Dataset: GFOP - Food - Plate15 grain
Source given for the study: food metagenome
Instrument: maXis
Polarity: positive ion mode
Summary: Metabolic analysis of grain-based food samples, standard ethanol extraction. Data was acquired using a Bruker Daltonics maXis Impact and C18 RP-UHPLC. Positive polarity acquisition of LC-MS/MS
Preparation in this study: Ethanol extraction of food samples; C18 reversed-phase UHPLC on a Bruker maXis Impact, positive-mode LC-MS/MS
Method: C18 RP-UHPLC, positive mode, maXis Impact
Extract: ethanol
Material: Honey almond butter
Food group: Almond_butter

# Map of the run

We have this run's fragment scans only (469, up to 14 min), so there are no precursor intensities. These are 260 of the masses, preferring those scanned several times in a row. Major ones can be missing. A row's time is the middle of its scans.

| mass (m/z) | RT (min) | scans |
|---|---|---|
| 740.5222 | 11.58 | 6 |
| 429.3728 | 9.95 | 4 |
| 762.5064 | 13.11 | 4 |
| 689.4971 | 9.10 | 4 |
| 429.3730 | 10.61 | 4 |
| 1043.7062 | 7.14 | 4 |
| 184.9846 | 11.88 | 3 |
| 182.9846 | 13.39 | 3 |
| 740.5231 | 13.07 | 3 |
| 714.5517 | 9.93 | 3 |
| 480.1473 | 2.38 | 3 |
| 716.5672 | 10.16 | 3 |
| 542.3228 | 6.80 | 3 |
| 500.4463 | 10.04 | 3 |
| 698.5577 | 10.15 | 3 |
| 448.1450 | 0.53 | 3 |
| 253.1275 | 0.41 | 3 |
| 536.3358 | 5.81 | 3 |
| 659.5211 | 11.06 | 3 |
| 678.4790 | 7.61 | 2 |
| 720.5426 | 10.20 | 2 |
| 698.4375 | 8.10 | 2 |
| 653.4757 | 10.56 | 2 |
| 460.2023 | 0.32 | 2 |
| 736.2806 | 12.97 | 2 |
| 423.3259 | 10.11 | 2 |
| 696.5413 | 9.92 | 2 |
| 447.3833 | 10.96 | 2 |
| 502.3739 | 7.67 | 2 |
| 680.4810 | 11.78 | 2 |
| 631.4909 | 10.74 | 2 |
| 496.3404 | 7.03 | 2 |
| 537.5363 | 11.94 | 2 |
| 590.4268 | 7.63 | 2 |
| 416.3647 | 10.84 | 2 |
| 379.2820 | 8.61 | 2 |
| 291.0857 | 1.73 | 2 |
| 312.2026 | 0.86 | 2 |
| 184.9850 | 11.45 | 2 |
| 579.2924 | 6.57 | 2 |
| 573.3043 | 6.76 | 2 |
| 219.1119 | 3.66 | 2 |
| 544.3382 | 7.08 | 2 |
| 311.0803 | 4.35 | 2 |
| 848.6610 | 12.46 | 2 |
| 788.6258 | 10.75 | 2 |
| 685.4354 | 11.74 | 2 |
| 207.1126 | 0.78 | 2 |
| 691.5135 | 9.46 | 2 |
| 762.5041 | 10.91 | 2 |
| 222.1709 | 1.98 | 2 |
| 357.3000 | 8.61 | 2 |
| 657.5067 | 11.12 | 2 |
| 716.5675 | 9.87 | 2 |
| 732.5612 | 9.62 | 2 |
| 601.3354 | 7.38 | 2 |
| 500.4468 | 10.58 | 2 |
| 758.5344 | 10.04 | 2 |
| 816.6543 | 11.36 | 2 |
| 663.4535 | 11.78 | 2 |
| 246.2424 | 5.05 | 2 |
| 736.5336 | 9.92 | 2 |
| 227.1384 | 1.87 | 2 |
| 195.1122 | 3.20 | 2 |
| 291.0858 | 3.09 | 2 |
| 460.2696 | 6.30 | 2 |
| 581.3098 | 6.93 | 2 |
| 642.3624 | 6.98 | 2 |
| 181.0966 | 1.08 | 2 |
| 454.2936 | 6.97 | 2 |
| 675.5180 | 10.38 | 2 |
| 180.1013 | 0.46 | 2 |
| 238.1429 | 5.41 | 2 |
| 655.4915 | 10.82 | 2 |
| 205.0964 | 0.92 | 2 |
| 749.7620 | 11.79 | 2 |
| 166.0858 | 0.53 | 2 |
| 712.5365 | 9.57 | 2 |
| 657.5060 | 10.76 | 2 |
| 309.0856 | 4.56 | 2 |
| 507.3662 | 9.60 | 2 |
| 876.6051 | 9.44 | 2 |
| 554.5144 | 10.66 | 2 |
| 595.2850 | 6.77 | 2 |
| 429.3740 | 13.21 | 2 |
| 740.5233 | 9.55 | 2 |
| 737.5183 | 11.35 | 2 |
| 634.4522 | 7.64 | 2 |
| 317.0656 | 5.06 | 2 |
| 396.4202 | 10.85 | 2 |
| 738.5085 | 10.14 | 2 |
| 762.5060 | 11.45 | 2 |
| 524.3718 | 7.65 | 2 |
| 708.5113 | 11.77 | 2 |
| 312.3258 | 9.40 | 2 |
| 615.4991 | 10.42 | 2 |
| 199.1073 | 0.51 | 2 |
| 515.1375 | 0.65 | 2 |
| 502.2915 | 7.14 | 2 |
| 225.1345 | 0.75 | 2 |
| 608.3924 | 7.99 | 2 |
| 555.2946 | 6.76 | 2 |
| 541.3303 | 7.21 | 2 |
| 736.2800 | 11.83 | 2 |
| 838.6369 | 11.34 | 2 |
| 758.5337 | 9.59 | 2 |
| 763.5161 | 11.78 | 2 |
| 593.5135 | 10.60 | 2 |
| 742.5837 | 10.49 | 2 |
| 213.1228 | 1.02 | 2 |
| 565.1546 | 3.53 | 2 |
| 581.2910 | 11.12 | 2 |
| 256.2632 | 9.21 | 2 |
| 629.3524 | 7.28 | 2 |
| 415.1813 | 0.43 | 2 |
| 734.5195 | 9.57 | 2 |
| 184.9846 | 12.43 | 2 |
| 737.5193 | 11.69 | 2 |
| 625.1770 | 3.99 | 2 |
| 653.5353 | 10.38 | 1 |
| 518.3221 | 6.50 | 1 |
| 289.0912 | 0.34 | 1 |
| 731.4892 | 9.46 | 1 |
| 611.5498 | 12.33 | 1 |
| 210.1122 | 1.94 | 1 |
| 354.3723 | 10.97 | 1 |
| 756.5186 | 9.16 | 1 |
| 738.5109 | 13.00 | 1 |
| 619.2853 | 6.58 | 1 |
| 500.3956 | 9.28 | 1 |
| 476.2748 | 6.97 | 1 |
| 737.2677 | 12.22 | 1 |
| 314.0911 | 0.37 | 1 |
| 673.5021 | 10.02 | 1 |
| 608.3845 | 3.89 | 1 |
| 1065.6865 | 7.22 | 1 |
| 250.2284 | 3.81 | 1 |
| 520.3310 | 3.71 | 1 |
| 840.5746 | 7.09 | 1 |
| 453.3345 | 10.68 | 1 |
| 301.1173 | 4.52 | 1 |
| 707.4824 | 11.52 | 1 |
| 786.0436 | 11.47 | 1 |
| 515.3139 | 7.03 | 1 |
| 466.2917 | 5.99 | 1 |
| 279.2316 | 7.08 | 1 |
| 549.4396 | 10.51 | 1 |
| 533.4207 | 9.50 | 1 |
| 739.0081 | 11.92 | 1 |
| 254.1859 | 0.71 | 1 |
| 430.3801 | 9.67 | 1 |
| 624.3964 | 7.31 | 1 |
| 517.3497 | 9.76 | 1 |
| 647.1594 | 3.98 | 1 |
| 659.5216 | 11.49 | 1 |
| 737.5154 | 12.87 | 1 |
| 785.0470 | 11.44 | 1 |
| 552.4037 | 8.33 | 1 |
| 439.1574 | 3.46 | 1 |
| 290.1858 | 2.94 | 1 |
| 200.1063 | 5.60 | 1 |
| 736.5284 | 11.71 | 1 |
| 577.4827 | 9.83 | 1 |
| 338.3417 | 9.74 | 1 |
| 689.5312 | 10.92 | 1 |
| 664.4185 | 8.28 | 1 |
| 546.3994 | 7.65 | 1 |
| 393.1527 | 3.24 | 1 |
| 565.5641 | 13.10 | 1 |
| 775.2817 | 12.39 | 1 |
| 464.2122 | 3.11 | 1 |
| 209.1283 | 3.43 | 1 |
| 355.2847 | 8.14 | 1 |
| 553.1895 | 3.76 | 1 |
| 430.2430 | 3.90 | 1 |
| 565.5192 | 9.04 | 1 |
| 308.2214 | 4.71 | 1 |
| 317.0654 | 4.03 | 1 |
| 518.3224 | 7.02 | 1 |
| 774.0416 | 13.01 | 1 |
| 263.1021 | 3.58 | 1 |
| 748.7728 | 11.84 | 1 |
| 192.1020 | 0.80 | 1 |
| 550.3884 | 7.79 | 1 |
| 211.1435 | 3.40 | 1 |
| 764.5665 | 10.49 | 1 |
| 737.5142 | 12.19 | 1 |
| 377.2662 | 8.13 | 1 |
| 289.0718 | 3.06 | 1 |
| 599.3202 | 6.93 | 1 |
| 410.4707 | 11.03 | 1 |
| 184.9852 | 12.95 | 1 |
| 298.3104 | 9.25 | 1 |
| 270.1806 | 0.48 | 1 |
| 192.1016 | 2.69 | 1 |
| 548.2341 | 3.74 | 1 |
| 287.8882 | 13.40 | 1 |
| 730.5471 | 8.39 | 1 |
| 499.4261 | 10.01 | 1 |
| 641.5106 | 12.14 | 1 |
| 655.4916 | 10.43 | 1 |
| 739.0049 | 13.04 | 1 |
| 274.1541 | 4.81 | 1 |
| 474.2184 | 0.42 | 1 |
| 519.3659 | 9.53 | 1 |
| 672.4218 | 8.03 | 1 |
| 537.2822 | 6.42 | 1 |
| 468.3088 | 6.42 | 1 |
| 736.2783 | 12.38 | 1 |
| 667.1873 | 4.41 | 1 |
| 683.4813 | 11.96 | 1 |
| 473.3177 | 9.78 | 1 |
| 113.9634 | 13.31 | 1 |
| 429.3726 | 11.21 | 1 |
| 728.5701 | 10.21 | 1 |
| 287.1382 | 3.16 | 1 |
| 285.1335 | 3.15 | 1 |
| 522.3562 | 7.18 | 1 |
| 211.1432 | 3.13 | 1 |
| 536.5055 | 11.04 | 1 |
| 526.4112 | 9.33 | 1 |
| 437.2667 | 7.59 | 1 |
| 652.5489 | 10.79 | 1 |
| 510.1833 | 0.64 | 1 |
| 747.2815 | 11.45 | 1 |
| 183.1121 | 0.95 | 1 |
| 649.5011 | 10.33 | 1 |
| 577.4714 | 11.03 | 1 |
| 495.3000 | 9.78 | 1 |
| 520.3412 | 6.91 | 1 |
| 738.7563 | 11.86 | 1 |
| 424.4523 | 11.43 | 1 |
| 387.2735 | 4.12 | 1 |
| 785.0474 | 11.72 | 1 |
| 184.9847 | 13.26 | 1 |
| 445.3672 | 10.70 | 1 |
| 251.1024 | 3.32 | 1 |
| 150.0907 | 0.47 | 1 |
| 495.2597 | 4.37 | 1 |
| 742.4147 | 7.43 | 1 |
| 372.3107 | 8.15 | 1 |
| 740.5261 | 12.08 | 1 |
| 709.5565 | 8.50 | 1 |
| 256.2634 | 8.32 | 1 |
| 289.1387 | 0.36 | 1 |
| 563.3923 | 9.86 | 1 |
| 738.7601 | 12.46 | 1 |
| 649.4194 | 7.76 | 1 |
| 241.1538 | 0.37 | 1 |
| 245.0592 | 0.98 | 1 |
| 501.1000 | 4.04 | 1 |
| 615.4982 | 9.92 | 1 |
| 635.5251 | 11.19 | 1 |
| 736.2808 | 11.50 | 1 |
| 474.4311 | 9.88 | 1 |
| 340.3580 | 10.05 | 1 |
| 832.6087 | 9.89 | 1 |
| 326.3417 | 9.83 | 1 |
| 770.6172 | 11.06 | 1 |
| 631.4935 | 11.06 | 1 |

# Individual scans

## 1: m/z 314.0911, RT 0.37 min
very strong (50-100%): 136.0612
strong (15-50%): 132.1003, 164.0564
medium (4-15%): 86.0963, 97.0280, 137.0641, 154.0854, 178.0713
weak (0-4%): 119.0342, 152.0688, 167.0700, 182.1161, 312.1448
Level 3: C11H15N5O4S | [M+H]+ | 5'-Deoxy-5'-(methylsulfinyl)adenosine or isomer | CS(=O)CC1OC(n2cnc3c(N)ncnc32)C(O)C1O. Compound class: Nucleosides, nucleotides, and analogues > 5'-deoxyribonucleosides.
Peak formulas, by exact mass: 178.0713: C7H8N5O+; 164.0564: C6H6N5O+; 97.0280: C5H5O2+

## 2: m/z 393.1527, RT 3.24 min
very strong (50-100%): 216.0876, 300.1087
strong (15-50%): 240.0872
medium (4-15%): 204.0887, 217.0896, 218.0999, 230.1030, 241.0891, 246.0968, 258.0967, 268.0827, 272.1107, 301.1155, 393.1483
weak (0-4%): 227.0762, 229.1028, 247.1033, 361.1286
Tentatively COC(=O)NC(C(=O)OC)C(O)Cc1c(C)nc2n(C)c3nc[nH]c3c(=O)n12 (C16H20N6O6, [M+H]+). Confidence 0.66. Likely class: Carboxylic acids and derivatives.
Peak formulas, by exact mass: 393.1483: C16H21N6O6+ precursor; 300.1087: C14H14N5O3+; 272.1107: C12H18NO6+
Possible structures for C16H20N6O6 [M+H]+ (probability): COC(=O)NC(C(=O)OC)C(O)Cc1c(C)nc2n(C)c3nc[nH]c3c(=O)n12 (66%); COC(=O)NC(CC(O)c1c(C)nc2n(C)c3nc[nH]c3c(=O)n12)C(=O)OC (in silico) (3%); none of these (31%)

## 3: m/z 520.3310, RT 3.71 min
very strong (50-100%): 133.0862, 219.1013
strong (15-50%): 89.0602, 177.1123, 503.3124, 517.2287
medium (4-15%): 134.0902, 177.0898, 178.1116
C22H46O12, [M+NH4]+: undecaethylene glycol or an isomer (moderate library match). OCCOCCOCCOCCOCCOCCOCCOCCOCCOCCOCCO. (Organic oxygen compounds > Organooxygen compounds).
Peak formulas, by exact mass: 177.1123: C8H17O4+; 133.0862: C6H13O3+; 89.0602: C4H9O2+

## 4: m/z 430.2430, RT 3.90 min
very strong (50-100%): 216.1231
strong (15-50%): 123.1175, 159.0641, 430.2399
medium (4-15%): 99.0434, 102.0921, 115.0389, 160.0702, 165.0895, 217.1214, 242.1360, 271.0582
[M+H]+ of C21H35NO8, probably COC(=O)CCC(=O)OCCN1C(C)(C)CC(OC(=O)CCC(=O)OC)CC1(C)C. Confidence 0.78. Likely class: Carboxylic acids and derivatives.
Peak formulas, by exact mass: 430.2399: C21H36NO8+ precursor; 242.1360: C12H20NO4+; 217.1214: C14H17O2+; 216.1231: C10H18NO4+; 165.0895: C10H13O2+; 159.0641: C7H11O4+ (*CCOC(=O)CCC(=O)OC); 123.1175: C9H15+; 115.0389: C5H7O3+ (*C(=O)CCC(=O)OC); 102.0921: C5H12NO+; 99.0434: C5H7O2+
Possible structures for C21H35NO8 [M+H]+ (probability): COC(=O)CCC(=O)OCCN1C(C)(C)CC(OC(=O)CCC(=O)OC)CC1(C)C (78%); none of these (22%)

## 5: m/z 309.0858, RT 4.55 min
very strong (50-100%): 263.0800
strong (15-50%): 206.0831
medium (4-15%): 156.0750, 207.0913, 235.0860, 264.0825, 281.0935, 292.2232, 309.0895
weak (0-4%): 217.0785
[M+H]+ of C17H12N2O4, probably Flazin, O=C(O)c1cc2c([nH]c3ccccc32)c(-c2ccc(CO)o2)n1. Confidence 0.80. Likely class: Harmala alkaloids.
Peak formulas, by exact mass: 309.0895: C17H13N2O4+ precursor; 281.0935: C16H13N2O3+; 263.0800: C16H11N2O2+; 235.0860: C15H11N2O+; 207.0913: C14H11N2+
Possible structures for C17H12N2O4 [M+H]+ (probability): Flazin, O=C(O)c1cc2c([nH]c3ccccc32)c(-c2ccc(CO)o2)n1 (80%); none of these (20%)

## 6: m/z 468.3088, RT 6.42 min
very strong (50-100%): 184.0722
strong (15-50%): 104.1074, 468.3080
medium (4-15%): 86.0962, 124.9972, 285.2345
Level 3: LPC 14:0 | C22H46NO7P | [M+H]+. Branching and the place of the chain on the backbone are not determined.
Peak formulas, by exact mass: 468.3080: C22H47NO7P+ precursor; 184.0722: C5H15NO4P+; 104.1074: C5H14NO+; 86.0962: C5H12N+

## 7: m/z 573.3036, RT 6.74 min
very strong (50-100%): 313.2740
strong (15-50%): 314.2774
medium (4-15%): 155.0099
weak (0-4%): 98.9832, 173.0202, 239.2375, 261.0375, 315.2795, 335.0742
Probably LPI 16:0, C25H49O12P, as [M+H]+. Confidence 0.90.
Peak formulas, by exact mass: 313.2740: C19H37O3+; 155.0099: C3H8O5P+

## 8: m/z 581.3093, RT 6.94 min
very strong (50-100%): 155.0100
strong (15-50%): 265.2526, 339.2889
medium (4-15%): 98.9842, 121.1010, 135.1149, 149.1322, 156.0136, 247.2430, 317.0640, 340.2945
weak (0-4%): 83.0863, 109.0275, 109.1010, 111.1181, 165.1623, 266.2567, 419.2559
A weak lead: LPI 18:1, C27H51O12P, [M+H-H2O]+. Confidence 0.54.
Peak formulas, by exact mass: 339.2889: C21H39O3+; 265.2526: C18H33O+; 247.2430: C18H31+; 155.0100: C3H8O5P+; 149.1322: C11H17+; 121.1010: C9H13+; 98.9842: H4O4P+

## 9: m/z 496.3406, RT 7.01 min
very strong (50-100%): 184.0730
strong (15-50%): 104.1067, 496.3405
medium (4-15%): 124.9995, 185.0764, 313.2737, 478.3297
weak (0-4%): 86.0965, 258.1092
Fragments are those of a lysophosphatidylcholine. Mass fits LPC 16:0, C24H50NO7P, as [M+H]+. Branching and the place of the chain on the backbone are not determined.
Peak formulas, by exact mass: 496.3405: C24H51NO7P+ precursor; 478.3297: C24H49NO6P+; 313.2737: C19H37O3+; 184.0730: C5H15NO4P+; 124.9995: C2H6O4P+; 104.1067: C5H14NO+

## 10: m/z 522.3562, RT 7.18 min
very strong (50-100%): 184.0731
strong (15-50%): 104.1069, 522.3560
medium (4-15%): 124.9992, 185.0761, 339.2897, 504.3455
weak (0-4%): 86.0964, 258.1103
lysophosphatidylcholine; LPC 18:1; C26H52NO7P; [M+H]+.
Peak formulas, by exact mass: 522.3560: C26H53NO7P+ precursor; 504.3455: C26H51NO6P+; 339.2897: C21H39O3+; 184.0731: C5H15NO4P+; 124.9992: C2H6O4P+; 104.1069: C5H14NO+

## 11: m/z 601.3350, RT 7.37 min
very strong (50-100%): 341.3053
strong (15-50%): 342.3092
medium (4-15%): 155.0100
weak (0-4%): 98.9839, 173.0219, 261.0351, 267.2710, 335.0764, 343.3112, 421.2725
Probably LPI 18:0, C27H53O12P, as [M+H]+. Confidence 0.78.
Peak formulas, by exact mass: 341.3053: C21H41O3+; 155.0100: C3H8O5P+

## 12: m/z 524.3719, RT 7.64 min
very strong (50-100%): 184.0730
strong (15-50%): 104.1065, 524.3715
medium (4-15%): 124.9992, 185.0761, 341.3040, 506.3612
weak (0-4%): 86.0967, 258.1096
Lipid: LPC 18:0 (C26H54NO7P, [M+H]+).
Peak formulas, by exact mass: 524.3715: C26H55NO7P+ precursor; 506.3612: C26H53NO6P+; 341.3040: C21H41O3+; 184.0730: C5H15NO4P+; 124.9992: C2H6O4P+; 104.1065: C5H14NO+

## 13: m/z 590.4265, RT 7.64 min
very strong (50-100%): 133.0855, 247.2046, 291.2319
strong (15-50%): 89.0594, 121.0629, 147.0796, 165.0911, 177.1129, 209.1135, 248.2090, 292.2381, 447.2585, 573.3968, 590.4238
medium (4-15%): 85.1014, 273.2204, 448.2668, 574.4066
Tentatively CCCCCCCCCc1ccc(OCCOCCOCCOCCOCCOCCOCCOCCO)cc1 or a related isomer (C31H56O9, [M+NH4]+). Confidence 0.52. Likely class: Benzene and substituted derivatives.
Peak formulas, by exact mass: 590.4238: C31H60NO9+ precursor; 573.3968: C31H57O9+; 447.2585: C22H39O9+; 291.2319: C19H31O2+; 273.2204: C19H29O+; 247.2046: C17H27O+; 165.0911: C10H13O2+; 147.0796: C10H11O+; 85.1014: C6H13+
Possible structures for C31H56O9 [M+NH4]+ (probability): CCCCCCC(C)(C)c1ccc(OCCOCCOCCOCCOCCOCCOCCOCCO)cc1 (19%); CCCCCCCCCc1ccc(OCCOCCOCCOCCOCCOCCOCCOCCO)cc1 (19%); none of these (62%)

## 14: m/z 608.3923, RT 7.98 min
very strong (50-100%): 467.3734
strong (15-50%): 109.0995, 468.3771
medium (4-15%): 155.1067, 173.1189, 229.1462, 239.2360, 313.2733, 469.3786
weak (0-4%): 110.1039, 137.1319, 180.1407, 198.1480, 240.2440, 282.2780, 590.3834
Probably PE 25:1;O, C30H58NO9P, as [M+H]+. Confidence 0.73.
Peak formulas, by exact mass: 467.3734: C28H51O5+; 313.2733: C19H37O3+; 239.2360: C16H31O+; 155.1067: C9H15O2+; 109.0995: C8H13+

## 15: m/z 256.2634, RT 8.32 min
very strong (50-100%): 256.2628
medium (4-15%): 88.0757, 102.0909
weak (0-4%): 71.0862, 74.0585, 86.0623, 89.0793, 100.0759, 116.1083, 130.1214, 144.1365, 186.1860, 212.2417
[M+H]+ of C16H33NO; probably Palmitamide, CCCCCCCCCCCCCCCC(N)=O or a near isomer. Confidence 0.74. Likely class: Fatty Acyls.
Peak formulas, by exact mass: 256.2628: C16H34NO+ precursor; 186.1860: C11H24NO+; 144.1365: C8H18NO+; 130.1214: C7H16NO+; 102.0909: C5H12NO+; 100.0759: C5H10NO+; 88.0757: C4H10NO+; 74.0585: C3H8NO+; 71.0862: C5H11+

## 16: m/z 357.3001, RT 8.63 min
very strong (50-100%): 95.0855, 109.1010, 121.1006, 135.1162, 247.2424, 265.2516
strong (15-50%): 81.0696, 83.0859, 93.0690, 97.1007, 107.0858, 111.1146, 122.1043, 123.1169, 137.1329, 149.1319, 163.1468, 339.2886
C21H40O4, seen as [M+H]+: MG 18:1. The chain is known only by its carbons and double bonds. Class: monoacylglycerol.
Peak formulas, by exact mass: 339.2886: C21H39O3+; 265.2516: C18H33O+; 247.2424: C18H31+; 163.1468: C12H19+; 149.1319: C11H17+; 137.1329: C10H17+; 135.1162: C10H15+; 123.1169: C9H15+; 121.1006: C9H13+; 109.1010: C8H13+; 107.0858: C8H11+; 97.1007: C7H13+; 95.0855: C7H11+; 93.0690: C7H9+; 83.0859: C6H11+; 81.0696: C6H9+

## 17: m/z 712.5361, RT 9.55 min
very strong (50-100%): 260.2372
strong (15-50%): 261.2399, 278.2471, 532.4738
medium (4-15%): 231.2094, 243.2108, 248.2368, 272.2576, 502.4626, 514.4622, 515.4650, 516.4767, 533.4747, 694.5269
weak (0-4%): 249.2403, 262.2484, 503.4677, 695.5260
A weak lead: HexCer 34:3;O3, C40H73NO9, [M+H]+. Confidence 0.60.
Peak formulas, by exact mass: 694.5269: C40H72NO8+; 532.4738: C34H62NO3+; 516.4767: C34H62NO2+; 514.4622: C34H60NO2+; 502.4626: C33H60NO2+; 278.2471: C18H32NO+; 272.2576: C16H34NO2+; 260.2372: C18H30N+; 248.2368: C17H30N+; 243.2108: C18H27+; 231.2094: C17H27+

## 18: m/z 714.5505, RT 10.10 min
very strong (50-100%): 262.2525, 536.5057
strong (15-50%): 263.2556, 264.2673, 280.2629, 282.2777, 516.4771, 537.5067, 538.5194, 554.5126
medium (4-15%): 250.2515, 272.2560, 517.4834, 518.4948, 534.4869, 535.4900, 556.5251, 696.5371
A weak lead: HexCer 34:2;O3, C40H75NO9, [M+H]+. Confidence 0.53.
Peak formulas, by exact mass: 696.5371: C40H74NO8+; 556.5251: C34H70NO4+; 554.5126: C34H68NO4+; 538.5194: C34H68NO3+; 536.5057: C34H66NO3+; 535.4900: C38H63O+; 534.4869: C34H64NO3+; 518.4948: C34H64NO2+; 516.4771: C34H62NO2+; 282.2777: C18H36NO+; 280.2629: C18H34NO+; 272.2560: C16H34NO2+; 264.2673: C18H34N+; 262.2525: C18H32N+; 250.2515: C17H32N+

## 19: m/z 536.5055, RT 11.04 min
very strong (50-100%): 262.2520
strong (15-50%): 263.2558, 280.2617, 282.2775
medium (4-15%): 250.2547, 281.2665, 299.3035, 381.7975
A weak lead: Cer 34:2;O2, C34H65NO3, [M+H]+. Confidence 0.54.
Peak formulas, by exact mass: 282.2775: C18H36NO+; 280.2617: C18H34NO+; 262.2520: C18H32N+

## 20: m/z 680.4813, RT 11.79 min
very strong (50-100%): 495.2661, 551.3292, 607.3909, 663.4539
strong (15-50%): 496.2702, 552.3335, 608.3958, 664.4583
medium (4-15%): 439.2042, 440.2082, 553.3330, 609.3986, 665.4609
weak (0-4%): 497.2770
[M+NH4]+ of C42H63O4P, probably Tris(2,4-di-tert-butylphenyl)phosphate, CC(C)(C)c1ccc(OP(=O)(Oc2ccc(C(C)(C)C)cc2C(C)(C)C)Oc2ccc(C(C)(C)C)cc2C(C)(C)C)c(C(C)(C)C)c1. Confidence 0.80. Likely class: Organic phosphoric acids and derivatives.
Peak formulas, by exact mass: 663.4539: C42H64O4P+; 607.3909: C38H56O4P+; 551.3292: C34H48O4P+; 495.2661: C30H40O4P+; 439.2042: C26H32O4P+
Possible structures for C42H63O4P [M+NH4]+ (probability): Tris(2,4-di-tert-butylphenyl)phosphate, CC(C)(C)c1ccc(OP(=O)(Oc2ccc(C(C)(C)C)cc2C(C)(C)C)Oc2ccc(C(C)(C)C)cc2C(C)(C)C)c(C(C)(C)C)c1 (80%); none of these (20%)

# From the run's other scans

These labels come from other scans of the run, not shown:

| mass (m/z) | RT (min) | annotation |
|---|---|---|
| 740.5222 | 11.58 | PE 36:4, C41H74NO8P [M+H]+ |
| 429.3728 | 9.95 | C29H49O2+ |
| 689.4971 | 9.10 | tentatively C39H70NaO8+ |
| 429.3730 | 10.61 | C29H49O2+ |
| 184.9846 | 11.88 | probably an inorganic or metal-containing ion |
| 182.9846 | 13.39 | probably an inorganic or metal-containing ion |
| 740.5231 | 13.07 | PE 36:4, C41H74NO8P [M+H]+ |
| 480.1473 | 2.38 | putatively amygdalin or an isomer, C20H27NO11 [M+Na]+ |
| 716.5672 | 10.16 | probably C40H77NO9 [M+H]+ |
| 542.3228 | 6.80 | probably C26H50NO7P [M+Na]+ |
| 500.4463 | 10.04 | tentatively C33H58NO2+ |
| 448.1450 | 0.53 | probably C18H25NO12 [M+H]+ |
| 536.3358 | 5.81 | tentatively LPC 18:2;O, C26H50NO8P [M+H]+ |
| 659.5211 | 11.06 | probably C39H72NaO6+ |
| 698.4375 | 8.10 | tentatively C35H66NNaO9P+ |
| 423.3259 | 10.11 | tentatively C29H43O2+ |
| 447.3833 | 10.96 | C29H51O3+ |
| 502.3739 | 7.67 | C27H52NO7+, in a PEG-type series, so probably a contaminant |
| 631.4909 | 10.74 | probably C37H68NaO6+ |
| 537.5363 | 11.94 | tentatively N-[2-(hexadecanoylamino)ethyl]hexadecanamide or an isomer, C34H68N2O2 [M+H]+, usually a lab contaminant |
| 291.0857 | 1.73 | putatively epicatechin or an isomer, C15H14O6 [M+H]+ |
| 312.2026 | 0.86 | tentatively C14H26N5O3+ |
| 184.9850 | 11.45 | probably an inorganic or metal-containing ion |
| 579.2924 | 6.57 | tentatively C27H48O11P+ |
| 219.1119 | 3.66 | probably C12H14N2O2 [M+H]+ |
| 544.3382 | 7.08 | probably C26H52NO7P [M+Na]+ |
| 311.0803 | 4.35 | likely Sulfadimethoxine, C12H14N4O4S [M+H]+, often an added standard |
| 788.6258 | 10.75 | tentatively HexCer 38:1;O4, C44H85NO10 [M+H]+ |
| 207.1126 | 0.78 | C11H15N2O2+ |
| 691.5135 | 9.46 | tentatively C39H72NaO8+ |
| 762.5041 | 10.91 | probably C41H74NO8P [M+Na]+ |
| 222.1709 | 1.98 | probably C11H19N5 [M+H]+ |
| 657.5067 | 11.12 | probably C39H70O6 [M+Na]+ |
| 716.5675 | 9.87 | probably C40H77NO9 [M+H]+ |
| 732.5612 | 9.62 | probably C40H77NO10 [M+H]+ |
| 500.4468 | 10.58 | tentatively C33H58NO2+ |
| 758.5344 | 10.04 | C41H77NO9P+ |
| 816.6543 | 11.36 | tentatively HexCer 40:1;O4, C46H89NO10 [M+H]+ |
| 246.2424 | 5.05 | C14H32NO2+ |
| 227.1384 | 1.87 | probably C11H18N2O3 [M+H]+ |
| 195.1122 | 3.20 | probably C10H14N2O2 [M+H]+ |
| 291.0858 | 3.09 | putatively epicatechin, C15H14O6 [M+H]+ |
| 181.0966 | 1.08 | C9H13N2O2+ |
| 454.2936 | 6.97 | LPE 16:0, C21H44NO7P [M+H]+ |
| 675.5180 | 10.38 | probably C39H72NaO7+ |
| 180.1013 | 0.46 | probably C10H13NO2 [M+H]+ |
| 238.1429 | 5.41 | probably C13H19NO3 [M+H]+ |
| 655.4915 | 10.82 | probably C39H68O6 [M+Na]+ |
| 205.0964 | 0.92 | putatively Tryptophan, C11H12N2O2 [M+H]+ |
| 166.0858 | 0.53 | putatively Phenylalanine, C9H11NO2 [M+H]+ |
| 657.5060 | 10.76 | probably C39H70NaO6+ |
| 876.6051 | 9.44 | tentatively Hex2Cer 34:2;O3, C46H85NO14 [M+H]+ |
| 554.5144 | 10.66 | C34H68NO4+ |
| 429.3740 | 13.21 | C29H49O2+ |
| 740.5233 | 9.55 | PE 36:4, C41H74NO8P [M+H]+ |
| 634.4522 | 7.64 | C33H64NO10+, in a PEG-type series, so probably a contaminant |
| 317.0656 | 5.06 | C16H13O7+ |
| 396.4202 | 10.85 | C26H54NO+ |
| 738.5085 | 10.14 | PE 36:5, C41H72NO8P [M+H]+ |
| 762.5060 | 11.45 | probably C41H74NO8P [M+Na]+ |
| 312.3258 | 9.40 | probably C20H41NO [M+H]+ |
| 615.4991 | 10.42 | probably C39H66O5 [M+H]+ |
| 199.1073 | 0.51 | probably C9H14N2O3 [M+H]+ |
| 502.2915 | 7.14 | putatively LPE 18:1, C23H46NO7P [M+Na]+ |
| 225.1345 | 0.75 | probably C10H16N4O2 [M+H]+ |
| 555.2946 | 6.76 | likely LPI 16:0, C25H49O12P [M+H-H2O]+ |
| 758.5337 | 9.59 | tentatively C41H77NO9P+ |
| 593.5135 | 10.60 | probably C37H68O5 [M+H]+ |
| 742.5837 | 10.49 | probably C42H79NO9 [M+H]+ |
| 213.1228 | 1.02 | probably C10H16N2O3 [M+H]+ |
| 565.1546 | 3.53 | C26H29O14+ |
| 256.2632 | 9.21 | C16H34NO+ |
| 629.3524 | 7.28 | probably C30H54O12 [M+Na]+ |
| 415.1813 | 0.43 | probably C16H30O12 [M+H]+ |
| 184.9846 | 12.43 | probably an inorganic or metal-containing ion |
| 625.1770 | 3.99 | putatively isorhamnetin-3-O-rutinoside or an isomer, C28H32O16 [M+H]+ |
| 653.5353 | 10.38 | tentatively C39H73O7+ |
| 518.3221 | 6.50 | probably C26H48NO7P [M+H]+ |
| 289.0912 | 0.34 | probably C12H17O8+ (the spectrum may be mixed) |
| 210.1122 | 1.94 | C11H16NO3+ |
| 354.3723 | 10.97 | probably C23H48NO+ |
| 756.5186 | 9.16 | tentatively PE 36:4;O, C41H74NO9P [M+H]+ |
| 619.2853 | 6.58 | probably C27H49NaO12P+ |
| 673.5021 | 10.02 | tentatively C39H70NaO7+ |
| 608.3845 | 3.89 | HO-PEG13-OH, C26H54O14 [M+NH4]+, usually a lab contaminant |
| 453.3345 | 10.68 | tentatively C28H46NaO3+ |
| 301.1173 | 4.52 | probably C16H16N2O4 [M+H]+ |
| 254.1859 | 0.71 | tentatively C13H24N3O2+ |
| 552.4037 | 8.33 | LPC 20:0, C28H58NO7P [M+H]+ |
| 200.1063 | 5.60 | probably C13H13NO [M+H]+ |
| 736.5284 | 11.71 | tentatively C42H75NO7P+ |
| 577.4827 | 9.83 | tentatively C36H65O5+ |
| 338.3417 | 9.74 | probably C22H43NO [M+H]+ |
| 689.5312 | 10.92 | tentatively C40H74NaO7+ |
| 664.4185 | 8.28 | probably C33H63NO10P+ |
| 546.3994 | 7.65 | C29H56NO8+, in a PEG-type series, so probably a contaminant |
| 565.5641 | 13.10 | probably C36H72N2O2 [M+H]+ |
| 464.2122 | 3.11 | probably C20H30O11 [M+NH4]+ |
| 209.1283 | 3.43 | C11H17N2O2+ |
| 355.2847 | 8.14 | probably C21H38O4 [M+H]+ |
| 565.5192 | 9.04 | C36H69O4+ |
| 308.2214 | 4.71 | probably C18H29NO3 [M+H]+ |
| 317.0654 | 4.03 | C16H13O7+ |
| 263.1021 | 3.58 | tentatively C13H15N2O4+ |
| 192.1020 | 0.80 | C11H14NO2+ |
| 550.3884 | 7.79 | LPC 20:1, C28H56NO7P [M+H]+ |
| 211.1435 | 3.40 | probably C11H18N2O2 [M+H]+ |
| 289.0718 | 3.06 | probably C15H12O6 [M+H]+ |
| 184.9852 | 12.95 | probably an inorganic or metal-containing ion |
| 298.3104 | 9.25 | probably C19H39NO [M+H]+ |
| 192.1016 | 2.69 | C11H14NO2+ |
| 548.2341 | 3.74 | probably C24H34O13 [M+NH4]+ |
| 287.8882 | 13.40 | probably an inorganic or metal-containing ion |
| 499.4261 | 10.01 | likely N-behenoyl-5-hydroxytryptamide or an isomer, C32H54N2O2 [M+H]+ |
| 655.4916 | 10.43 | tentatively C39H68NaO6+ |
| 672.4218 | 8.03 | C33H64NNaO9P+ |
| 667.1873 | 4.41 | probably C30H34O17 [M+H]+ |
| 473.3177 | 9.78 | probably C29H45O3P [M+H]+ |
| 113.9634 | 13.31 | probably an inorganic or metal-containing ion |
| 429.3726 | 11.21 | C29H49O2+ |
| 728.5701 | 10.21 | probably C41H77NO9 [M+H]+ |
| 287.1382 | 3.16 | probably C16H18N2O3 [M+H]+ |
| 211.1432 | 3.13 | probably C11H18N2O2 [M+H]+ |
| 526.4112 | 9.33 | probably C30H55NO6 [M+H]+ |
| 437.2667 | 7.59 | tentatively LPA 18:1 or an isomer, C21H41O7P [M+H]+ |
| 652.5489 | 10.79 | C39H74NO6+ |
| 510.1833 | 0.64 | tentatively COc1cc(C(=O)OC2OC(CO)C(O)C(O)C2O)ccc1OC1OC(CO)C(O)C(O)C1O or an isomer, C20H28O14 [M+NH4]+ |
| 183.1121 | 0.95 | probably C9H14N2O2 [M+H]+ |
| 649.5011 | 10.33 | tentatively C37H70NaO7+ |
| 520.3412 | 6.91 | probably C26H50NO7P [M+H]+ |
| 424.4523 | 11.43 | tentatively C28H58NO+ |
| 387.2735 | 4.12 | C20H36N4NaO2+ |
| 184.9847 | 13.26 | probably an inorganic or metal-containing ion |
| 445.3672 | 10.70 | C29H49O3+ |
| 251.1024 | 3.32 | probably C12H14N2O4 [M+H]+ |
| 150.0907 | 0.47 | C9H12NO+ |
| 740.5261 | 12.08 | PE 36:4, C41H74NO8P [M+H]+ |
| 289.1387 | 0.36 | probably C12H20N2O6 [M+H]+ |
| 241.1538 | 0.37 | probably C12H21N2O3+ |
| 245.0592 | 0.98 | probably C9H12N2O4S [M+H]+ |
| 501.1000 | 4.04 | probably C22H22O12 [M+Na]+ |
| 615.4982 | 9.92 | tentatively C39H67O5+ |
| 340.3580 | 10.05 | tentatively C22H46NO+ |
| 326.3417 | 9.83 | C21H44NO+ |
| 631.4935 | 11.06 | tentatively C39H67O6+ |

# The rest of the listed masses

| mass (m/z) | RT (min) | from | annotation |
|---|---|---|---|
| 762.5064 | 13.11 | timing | probably [M+Na]+ of the molecule that gives 740.5231 (PE 36:4) |
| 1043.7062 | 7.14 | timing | probably [2M+H]+ of the molecule that gives 522.3562 (LPC 18:1) |
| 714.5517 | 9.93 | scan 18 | tentatively HexCer 34:2;O3, C40H75NO9 [M+H]+ |
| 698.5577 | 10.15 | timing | probably [M+H-H2O]+ of the molecule that gives 716.5672 (C40H77NO9) |
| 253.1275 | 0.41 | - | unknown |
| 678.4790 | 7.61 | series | probably a PEG-type polymer or detergent, one of a series 44.026 Da apart in neutral mass |
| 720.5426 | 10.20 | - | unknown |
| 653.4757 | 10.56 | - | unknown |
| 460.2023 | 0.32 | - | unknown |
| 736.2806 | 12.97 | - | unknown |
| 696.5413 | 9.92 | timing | probably [M+H-H2O]+ of the molecule that gives 714.5517 (tentatively HexCer 34:2;O3) |
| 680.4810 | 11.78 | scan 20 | likely Tris(2,4-di-tert-butylphenyl)phosphate, C42H63O4P [M+NH4]+, usually a lab contaminant |
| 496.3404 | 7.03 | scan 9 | LPC 16:0, C24H50NO7P [M+H]+ |
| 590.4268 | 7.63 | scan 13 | tentatively CCCCCCCCCc1ccc(OCCOCCOCCOCCOCCOCCOCCOCCO)cc1 or an isomer, C31H56O9 [M+NH4]+, usually a lab contaminant |
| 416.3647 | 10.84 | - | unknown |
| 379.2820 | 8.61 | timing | probably [M+Na]+ of the molecule that gives 357.3000 (putatively MG 18:1) |
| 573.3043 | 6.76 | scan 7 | likely LPI 16:0, C25H49O12P [M+H]+ |
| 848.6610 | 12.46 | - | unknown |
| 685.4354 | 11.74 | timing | probably [M+Na]+ of the molecule that gives 680.4810 (likely Tris(2,4-di-tert-butylphenyl)phosphate), usually a lab contaminant |
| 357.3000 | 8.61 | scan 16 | putatively MG 18:1, C21H40O4 [M+H]+ |
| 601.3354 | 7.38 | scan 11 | likely LPI 18:0, C27H53O12P [M+H]+ |
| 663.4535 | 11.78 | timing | probably [M+H]+ of the molecule that gives 680.4810 (likely Tris(2,4-di-tert-butylphenyl)phosphate), usually a lab contaminant |
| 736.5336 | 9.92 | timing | probably [M+Na]+ of the molecule that gives 714.5517 (tentatively HexCer 34:2;O3) |
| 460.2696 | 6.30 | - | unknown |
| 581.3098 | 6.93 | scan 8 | tentatively LPI 18:1, C27H51O12P [M+H-H2O]+ |
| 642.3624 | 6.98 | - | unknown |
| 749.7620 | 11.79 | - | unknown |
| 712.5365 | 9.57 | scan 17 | tentatively HexCer 34:3;O3, C40H73NO9 [M+H]+ |
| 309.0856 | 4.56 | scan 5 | likely Flazin, C17H12N2O4 [M+H]+ |
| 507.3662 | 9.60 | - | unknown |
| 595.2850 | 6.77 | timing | probably [M+Na]+ of the molecule that gives 573.3043 (likely LPI 16:0) |
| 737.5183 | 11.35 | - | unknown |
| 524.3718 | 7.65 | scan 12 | LPC 18:0, C26H54NO7P [M+H]+ |
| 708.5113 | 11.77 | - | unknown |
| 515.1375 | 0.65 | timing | probably [M+Na]+ of the molecule that gives 510.1833 (C20H28O14) |
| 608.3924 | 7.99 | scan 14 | likely PE 25:1;O, C30H58NO9P [M+H]+ |
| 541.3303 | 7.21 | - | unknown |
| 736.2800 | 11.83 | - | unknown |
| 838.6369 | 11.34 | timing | probably [M+Na]+ of the molecule that gives 816.6543 (tentatively HexCer 40:1;O4) |
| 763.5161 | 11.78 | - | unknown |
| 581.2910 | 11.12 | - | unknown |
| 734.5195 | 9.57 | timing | probably [M+Na]+ of the molecule that gives 712.5365 (tentatively HexCer 34:3;O3) |
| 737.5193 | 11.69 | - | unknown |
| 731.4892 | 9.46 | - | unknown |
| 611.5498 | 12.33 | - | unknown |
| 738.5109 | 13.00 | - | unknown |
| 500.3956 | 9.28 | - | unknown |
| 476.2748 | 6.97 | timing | probably [M+Na]+ of the molecule that gives 454.2936 (LPE 16:0) |
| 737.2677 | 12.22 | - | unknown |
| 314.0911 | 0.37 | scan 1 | tentatively 5'-Deoxy-5'-(methylsulfinyl)adenosine or an isomer, C11H15N5O4S [M+H]+ |
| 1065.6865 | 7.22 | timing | probably [2M+Na]+ of the molecule that gives 522.3562 (LPC 18:1) |
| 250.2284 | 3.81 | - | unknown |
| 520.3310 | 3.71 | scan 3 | tentatively undecaethylene glycol or an isomer, C22H46O12 [M+NH4]+, usually a lab contaminant |
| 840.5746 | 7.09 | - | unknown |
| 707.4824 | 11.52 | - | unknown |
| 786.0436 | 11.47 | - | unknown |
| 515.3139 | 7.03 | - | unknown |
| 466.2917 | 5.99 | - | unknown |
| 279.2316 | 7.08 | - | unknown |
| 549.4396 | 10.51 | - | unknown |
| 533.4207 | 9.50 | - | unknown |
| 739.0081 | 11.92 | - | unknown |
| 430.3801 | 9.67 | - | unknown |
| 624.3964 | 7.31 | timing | probably [M+NH4]+ of the molecule that gives 629.3524 (C30H54O12) |
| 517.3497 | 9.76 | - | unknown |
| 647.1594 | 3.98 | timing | probably [M+Na]+ of the molecule that gives 625.1770 (putatively isorhamnetin-3-O-rutinoside or an isomer) |
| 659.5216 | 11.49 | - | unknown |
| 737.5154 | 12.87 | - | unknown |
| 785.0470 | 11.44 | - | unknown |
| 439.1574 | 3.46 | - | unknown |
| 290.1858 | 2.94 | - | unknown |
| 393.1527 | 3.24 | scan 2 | tentatively COC(=O)NC(C(=O)OC)C(O)Cc1c(C)nc2n(C)c3nc[nH]c3c(=O)n12, C16H20N6O6 [M+H]+ |
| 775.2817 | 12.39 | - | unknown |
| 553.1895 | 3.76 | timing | probably [M+Na]+ of the molecule that gives 548.2341 (C24H34O13) |
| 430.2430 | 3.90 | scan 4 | likely COC(=O)CCC(=O)OCCN1C(C)(C)CC(OC(=O)CCC(=O)OC)CC1(C)C, C21H35NO8 [M+H]+, usually a lab contaminant |
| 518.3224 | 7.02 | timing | probably [M+Na]+ of the molecule that gives 496.3404 (LPC 16:0) |
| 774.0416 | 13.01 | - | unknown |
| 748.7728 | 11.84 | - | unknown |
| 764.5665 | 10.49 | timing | probably [M+Na]+ of the molecule that gives 742.5837 (C42H79NO9) |
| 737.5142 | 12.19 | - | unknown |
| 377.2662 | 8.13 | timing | probably [M+Na]+ of the molecule that gives 355.2847 (C21H38O4) |
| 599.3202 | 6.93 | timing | probably [M+H]+ of the molecule that gives 581.3098 (tentatively LPI 18:1) |
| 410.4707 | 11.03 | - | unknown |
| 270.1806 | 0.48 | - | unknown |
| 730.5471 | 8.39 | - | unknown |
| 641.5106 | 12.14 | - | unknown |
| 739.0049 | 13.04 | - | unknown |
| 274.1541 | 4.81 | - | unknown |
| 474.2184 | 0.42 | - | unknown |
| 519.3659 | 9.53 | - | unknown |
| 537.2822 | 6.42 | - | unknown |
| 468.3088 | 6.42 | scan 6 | LPC 14:0, C22H46NO7P [M+H]+ |
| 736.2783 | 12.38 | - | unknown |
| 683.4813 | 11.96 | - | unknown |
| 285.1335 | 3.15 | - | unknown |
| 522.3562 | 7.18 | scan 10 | LPC 18:1, C26H52NO7P [M+H]+ |
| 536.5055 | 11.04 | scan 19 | tentatively Cer 34:2;O2, C34H65NO3 [M+H]+ |
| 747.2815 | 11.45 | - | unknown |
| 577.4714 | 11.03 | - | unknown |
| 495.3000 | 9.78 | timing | probably [M+Na]+ of the molecule that gives 473.3177 (C29H45O3P) |
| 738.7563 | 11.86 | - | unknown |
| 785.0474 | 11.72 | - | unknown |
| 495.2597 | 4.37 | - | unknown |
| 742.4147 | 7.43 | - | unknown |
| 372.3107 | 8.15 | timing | probably [M+NH4]+ of the molecule that gives 355.2847 (C21H38O4) |
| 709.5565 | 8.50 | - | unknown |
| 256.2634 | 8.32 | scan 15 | likely Palmitamide or an isomer, C16H33NO [M+H]+, usually a lab contaminant |
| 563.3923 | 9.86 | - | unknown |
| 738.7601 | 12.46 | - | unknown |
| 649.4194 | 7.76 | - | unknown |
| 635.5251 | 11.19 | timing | probably [M+H]+ of the molecule that gives 657.5067 (C39H70O6) |
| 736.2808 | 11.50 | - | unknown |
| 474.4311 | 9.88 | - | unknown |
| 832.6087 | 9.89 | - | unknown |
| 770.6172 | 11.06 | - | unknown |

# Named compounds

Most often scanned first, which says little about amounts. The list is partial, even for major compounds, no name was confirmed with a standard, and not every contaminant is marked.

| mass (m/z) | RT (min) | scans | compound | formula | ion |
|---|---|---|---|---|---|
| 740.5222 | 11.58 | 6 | PE 36:4 | C41H74NO8P | [M+H]+ |
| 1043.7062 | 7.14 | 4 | LPC 18:1 | C26H52NO7P | probably [2M+H]+ |
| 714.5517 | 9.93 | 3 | tentatively HexCer 34:2;O3 | C40H75NO9 | [M+H]+ |
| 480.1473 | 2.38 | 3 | putatively amygdalin or an isomer | C20H27NO11 | [M+Na]+ |
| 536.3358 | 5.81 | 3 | tentatively LPC 18:2;O | C26H50NO8P | [M+H]+ |
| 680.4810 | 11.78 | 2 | likely Tris(2,4-di-tert-butylphenyl)phosphate, usually a lab contaminant | C42H63O4P | [M+NH4]+ |
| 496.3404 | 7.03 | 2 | LPC 16:0 | C24H50NO7P | [M+H]+ |
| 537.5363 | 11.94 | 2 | tentatively N-[2-(hexadecanoylamino)ethyl]hexadecanamide or an isomer, usually a lab contaminant | C34H68N2O2 | [M+H]+ |
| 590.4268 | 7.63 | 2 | tentatively CCCCCCCCCc1ccc(OCCOCCOCCOCCOCCOCCOCCOCCO)cc1 or an isomer, usually a lab contaminant | C31H56O9 | [M+NH4]+ |
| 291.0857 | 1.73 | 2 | putatively epicatechin or an isomer | C15H14O6 | [M+H]+ |
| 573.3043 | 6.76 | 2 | likely LPI 16:0 | C25H49O12P | [M+H]+ |
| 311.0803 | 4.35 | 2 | likely Sulfadimethoxine, often an added standard | C12H14N4O4S | [M+H]+ |
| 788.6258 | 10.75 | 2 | tentatively HexCer 38:1;O4 | C44H85NO10 | [M+H]+ |
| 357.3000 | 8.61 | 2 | putatively MG 18:1 | C21H40O4 | [M+H]+ |
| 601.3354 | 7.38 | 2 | likely LPI 18:0 | C27H53O12P | [M+H]+ |
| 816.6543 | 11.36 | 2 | tentatively HexCer 40:1;O4 | C46H89NO10 | [M+H]+ |
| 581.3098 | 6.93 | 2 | tentatively LPI 18:1 | C27H51O12P | [M+H-H2O]+ |
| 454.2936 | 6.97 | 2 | LPE 16:0 | C21H44NO7P | [M+H]+ |
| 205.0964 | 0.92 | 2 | putatively Tryptophan | C11H12N2O2 | [M+H]+ |
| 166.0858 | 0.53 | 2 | putatively Phenylalanine | C9H11NO2 | [M+H]+ |
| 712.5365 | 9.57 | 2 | tentatively HexCer 34:3;O3 | C40H73NO9 | [M+H]+ |
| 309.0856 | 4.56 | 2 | likely Flazin | C17H12N2O4 | [M+H]+ |
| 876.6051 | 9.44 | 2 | tentatively Hex2Cer 34:2;O3 | C46H85NO14 | [M+H]+ |
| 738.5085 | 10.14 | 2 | PE 36:5 | C41H72NO8P | [M+H]+ |
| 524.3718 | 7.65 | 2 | LPC 18:0 | C26H54NO7P | [M+H]+ |
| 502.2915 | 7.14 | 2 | putatively LPE 18:1 | C23H46NO7P | [M+Na]+ |
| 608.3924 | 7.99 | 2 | likely PE 25:1;O | C30H58NO9P | [M+H]+ |
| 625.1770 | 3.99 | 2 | putatively isorhamnetin-3-O-rutinoside or an isomer | C28H32O16 | [M+H]+ |
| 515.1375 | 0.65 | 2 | tentatively COc1cc(C(=O)OC2OC(CO)C(O)C(O)C2O)ccc1OC1OC(CO)C(O)C(O)C1O or an isomer | C20H28O14 | probably [M+Na]+ |
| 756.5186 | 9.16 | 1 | tentatively PE 36:4;O | C41H74NO9P | [M+H]+ |
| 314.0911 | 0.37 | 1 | tentatively 5'-Deoxy-5'-(methylsulfinyl)adenosine or an isomer | C11H15N5O4S | [M+H]+ |
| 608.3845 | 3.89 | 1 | HO-PEG13-OH, usually a lab contaminant | C26H54O14 | [M+NH4]+ |
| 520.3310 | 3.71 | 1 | tentatively undecaethylene glycol or an isomer, usually a lab contaminant | C22H46O12 | [M+NH4]+ |
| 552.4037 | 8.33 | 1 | LPC 20:0 | C28H58NO7P | [M+H]+ |
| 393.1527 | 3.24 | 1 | tentatively COC(=O)NC(C(=O)OC)C(O)Cc1c(C)nc2n(C)c3nc[nH]c3c(=O)n12 | C16H20N6O6 | [M+H]+ |
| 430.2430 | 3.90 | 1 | likely COC(=O)CCC(=O)OCCN1C(C)(C)CC(OC(=O)CCC(=O)OC)CC1(C)C, usually a lab contaminant | C21H35NO8 | [M+H]+ |
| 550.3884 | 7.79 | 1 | LPC 20:1 | C28H56NO7P | [M+H]+ |
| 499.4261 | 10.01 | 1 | likely N-behenoyl-5-hydroxytryptamide or an isomer | C32H54N2O2 | [M+H]+ |
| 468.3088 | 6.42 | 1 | LPC 14:0 | C22H46NO7P | [M+H]+ |
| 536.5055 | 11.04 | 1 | tentatively Cer 34:2;O2 | C34H65NO3 | [M+H]+ |
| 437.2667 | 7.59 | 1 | tentatively LPA 18:1 or an isomer | C21H41O7P | [M+H]+ |
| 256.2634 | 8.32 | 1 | likely Palmitamide or an isomer, usually a lab contaminant | C16H33NO | [M+H]+ |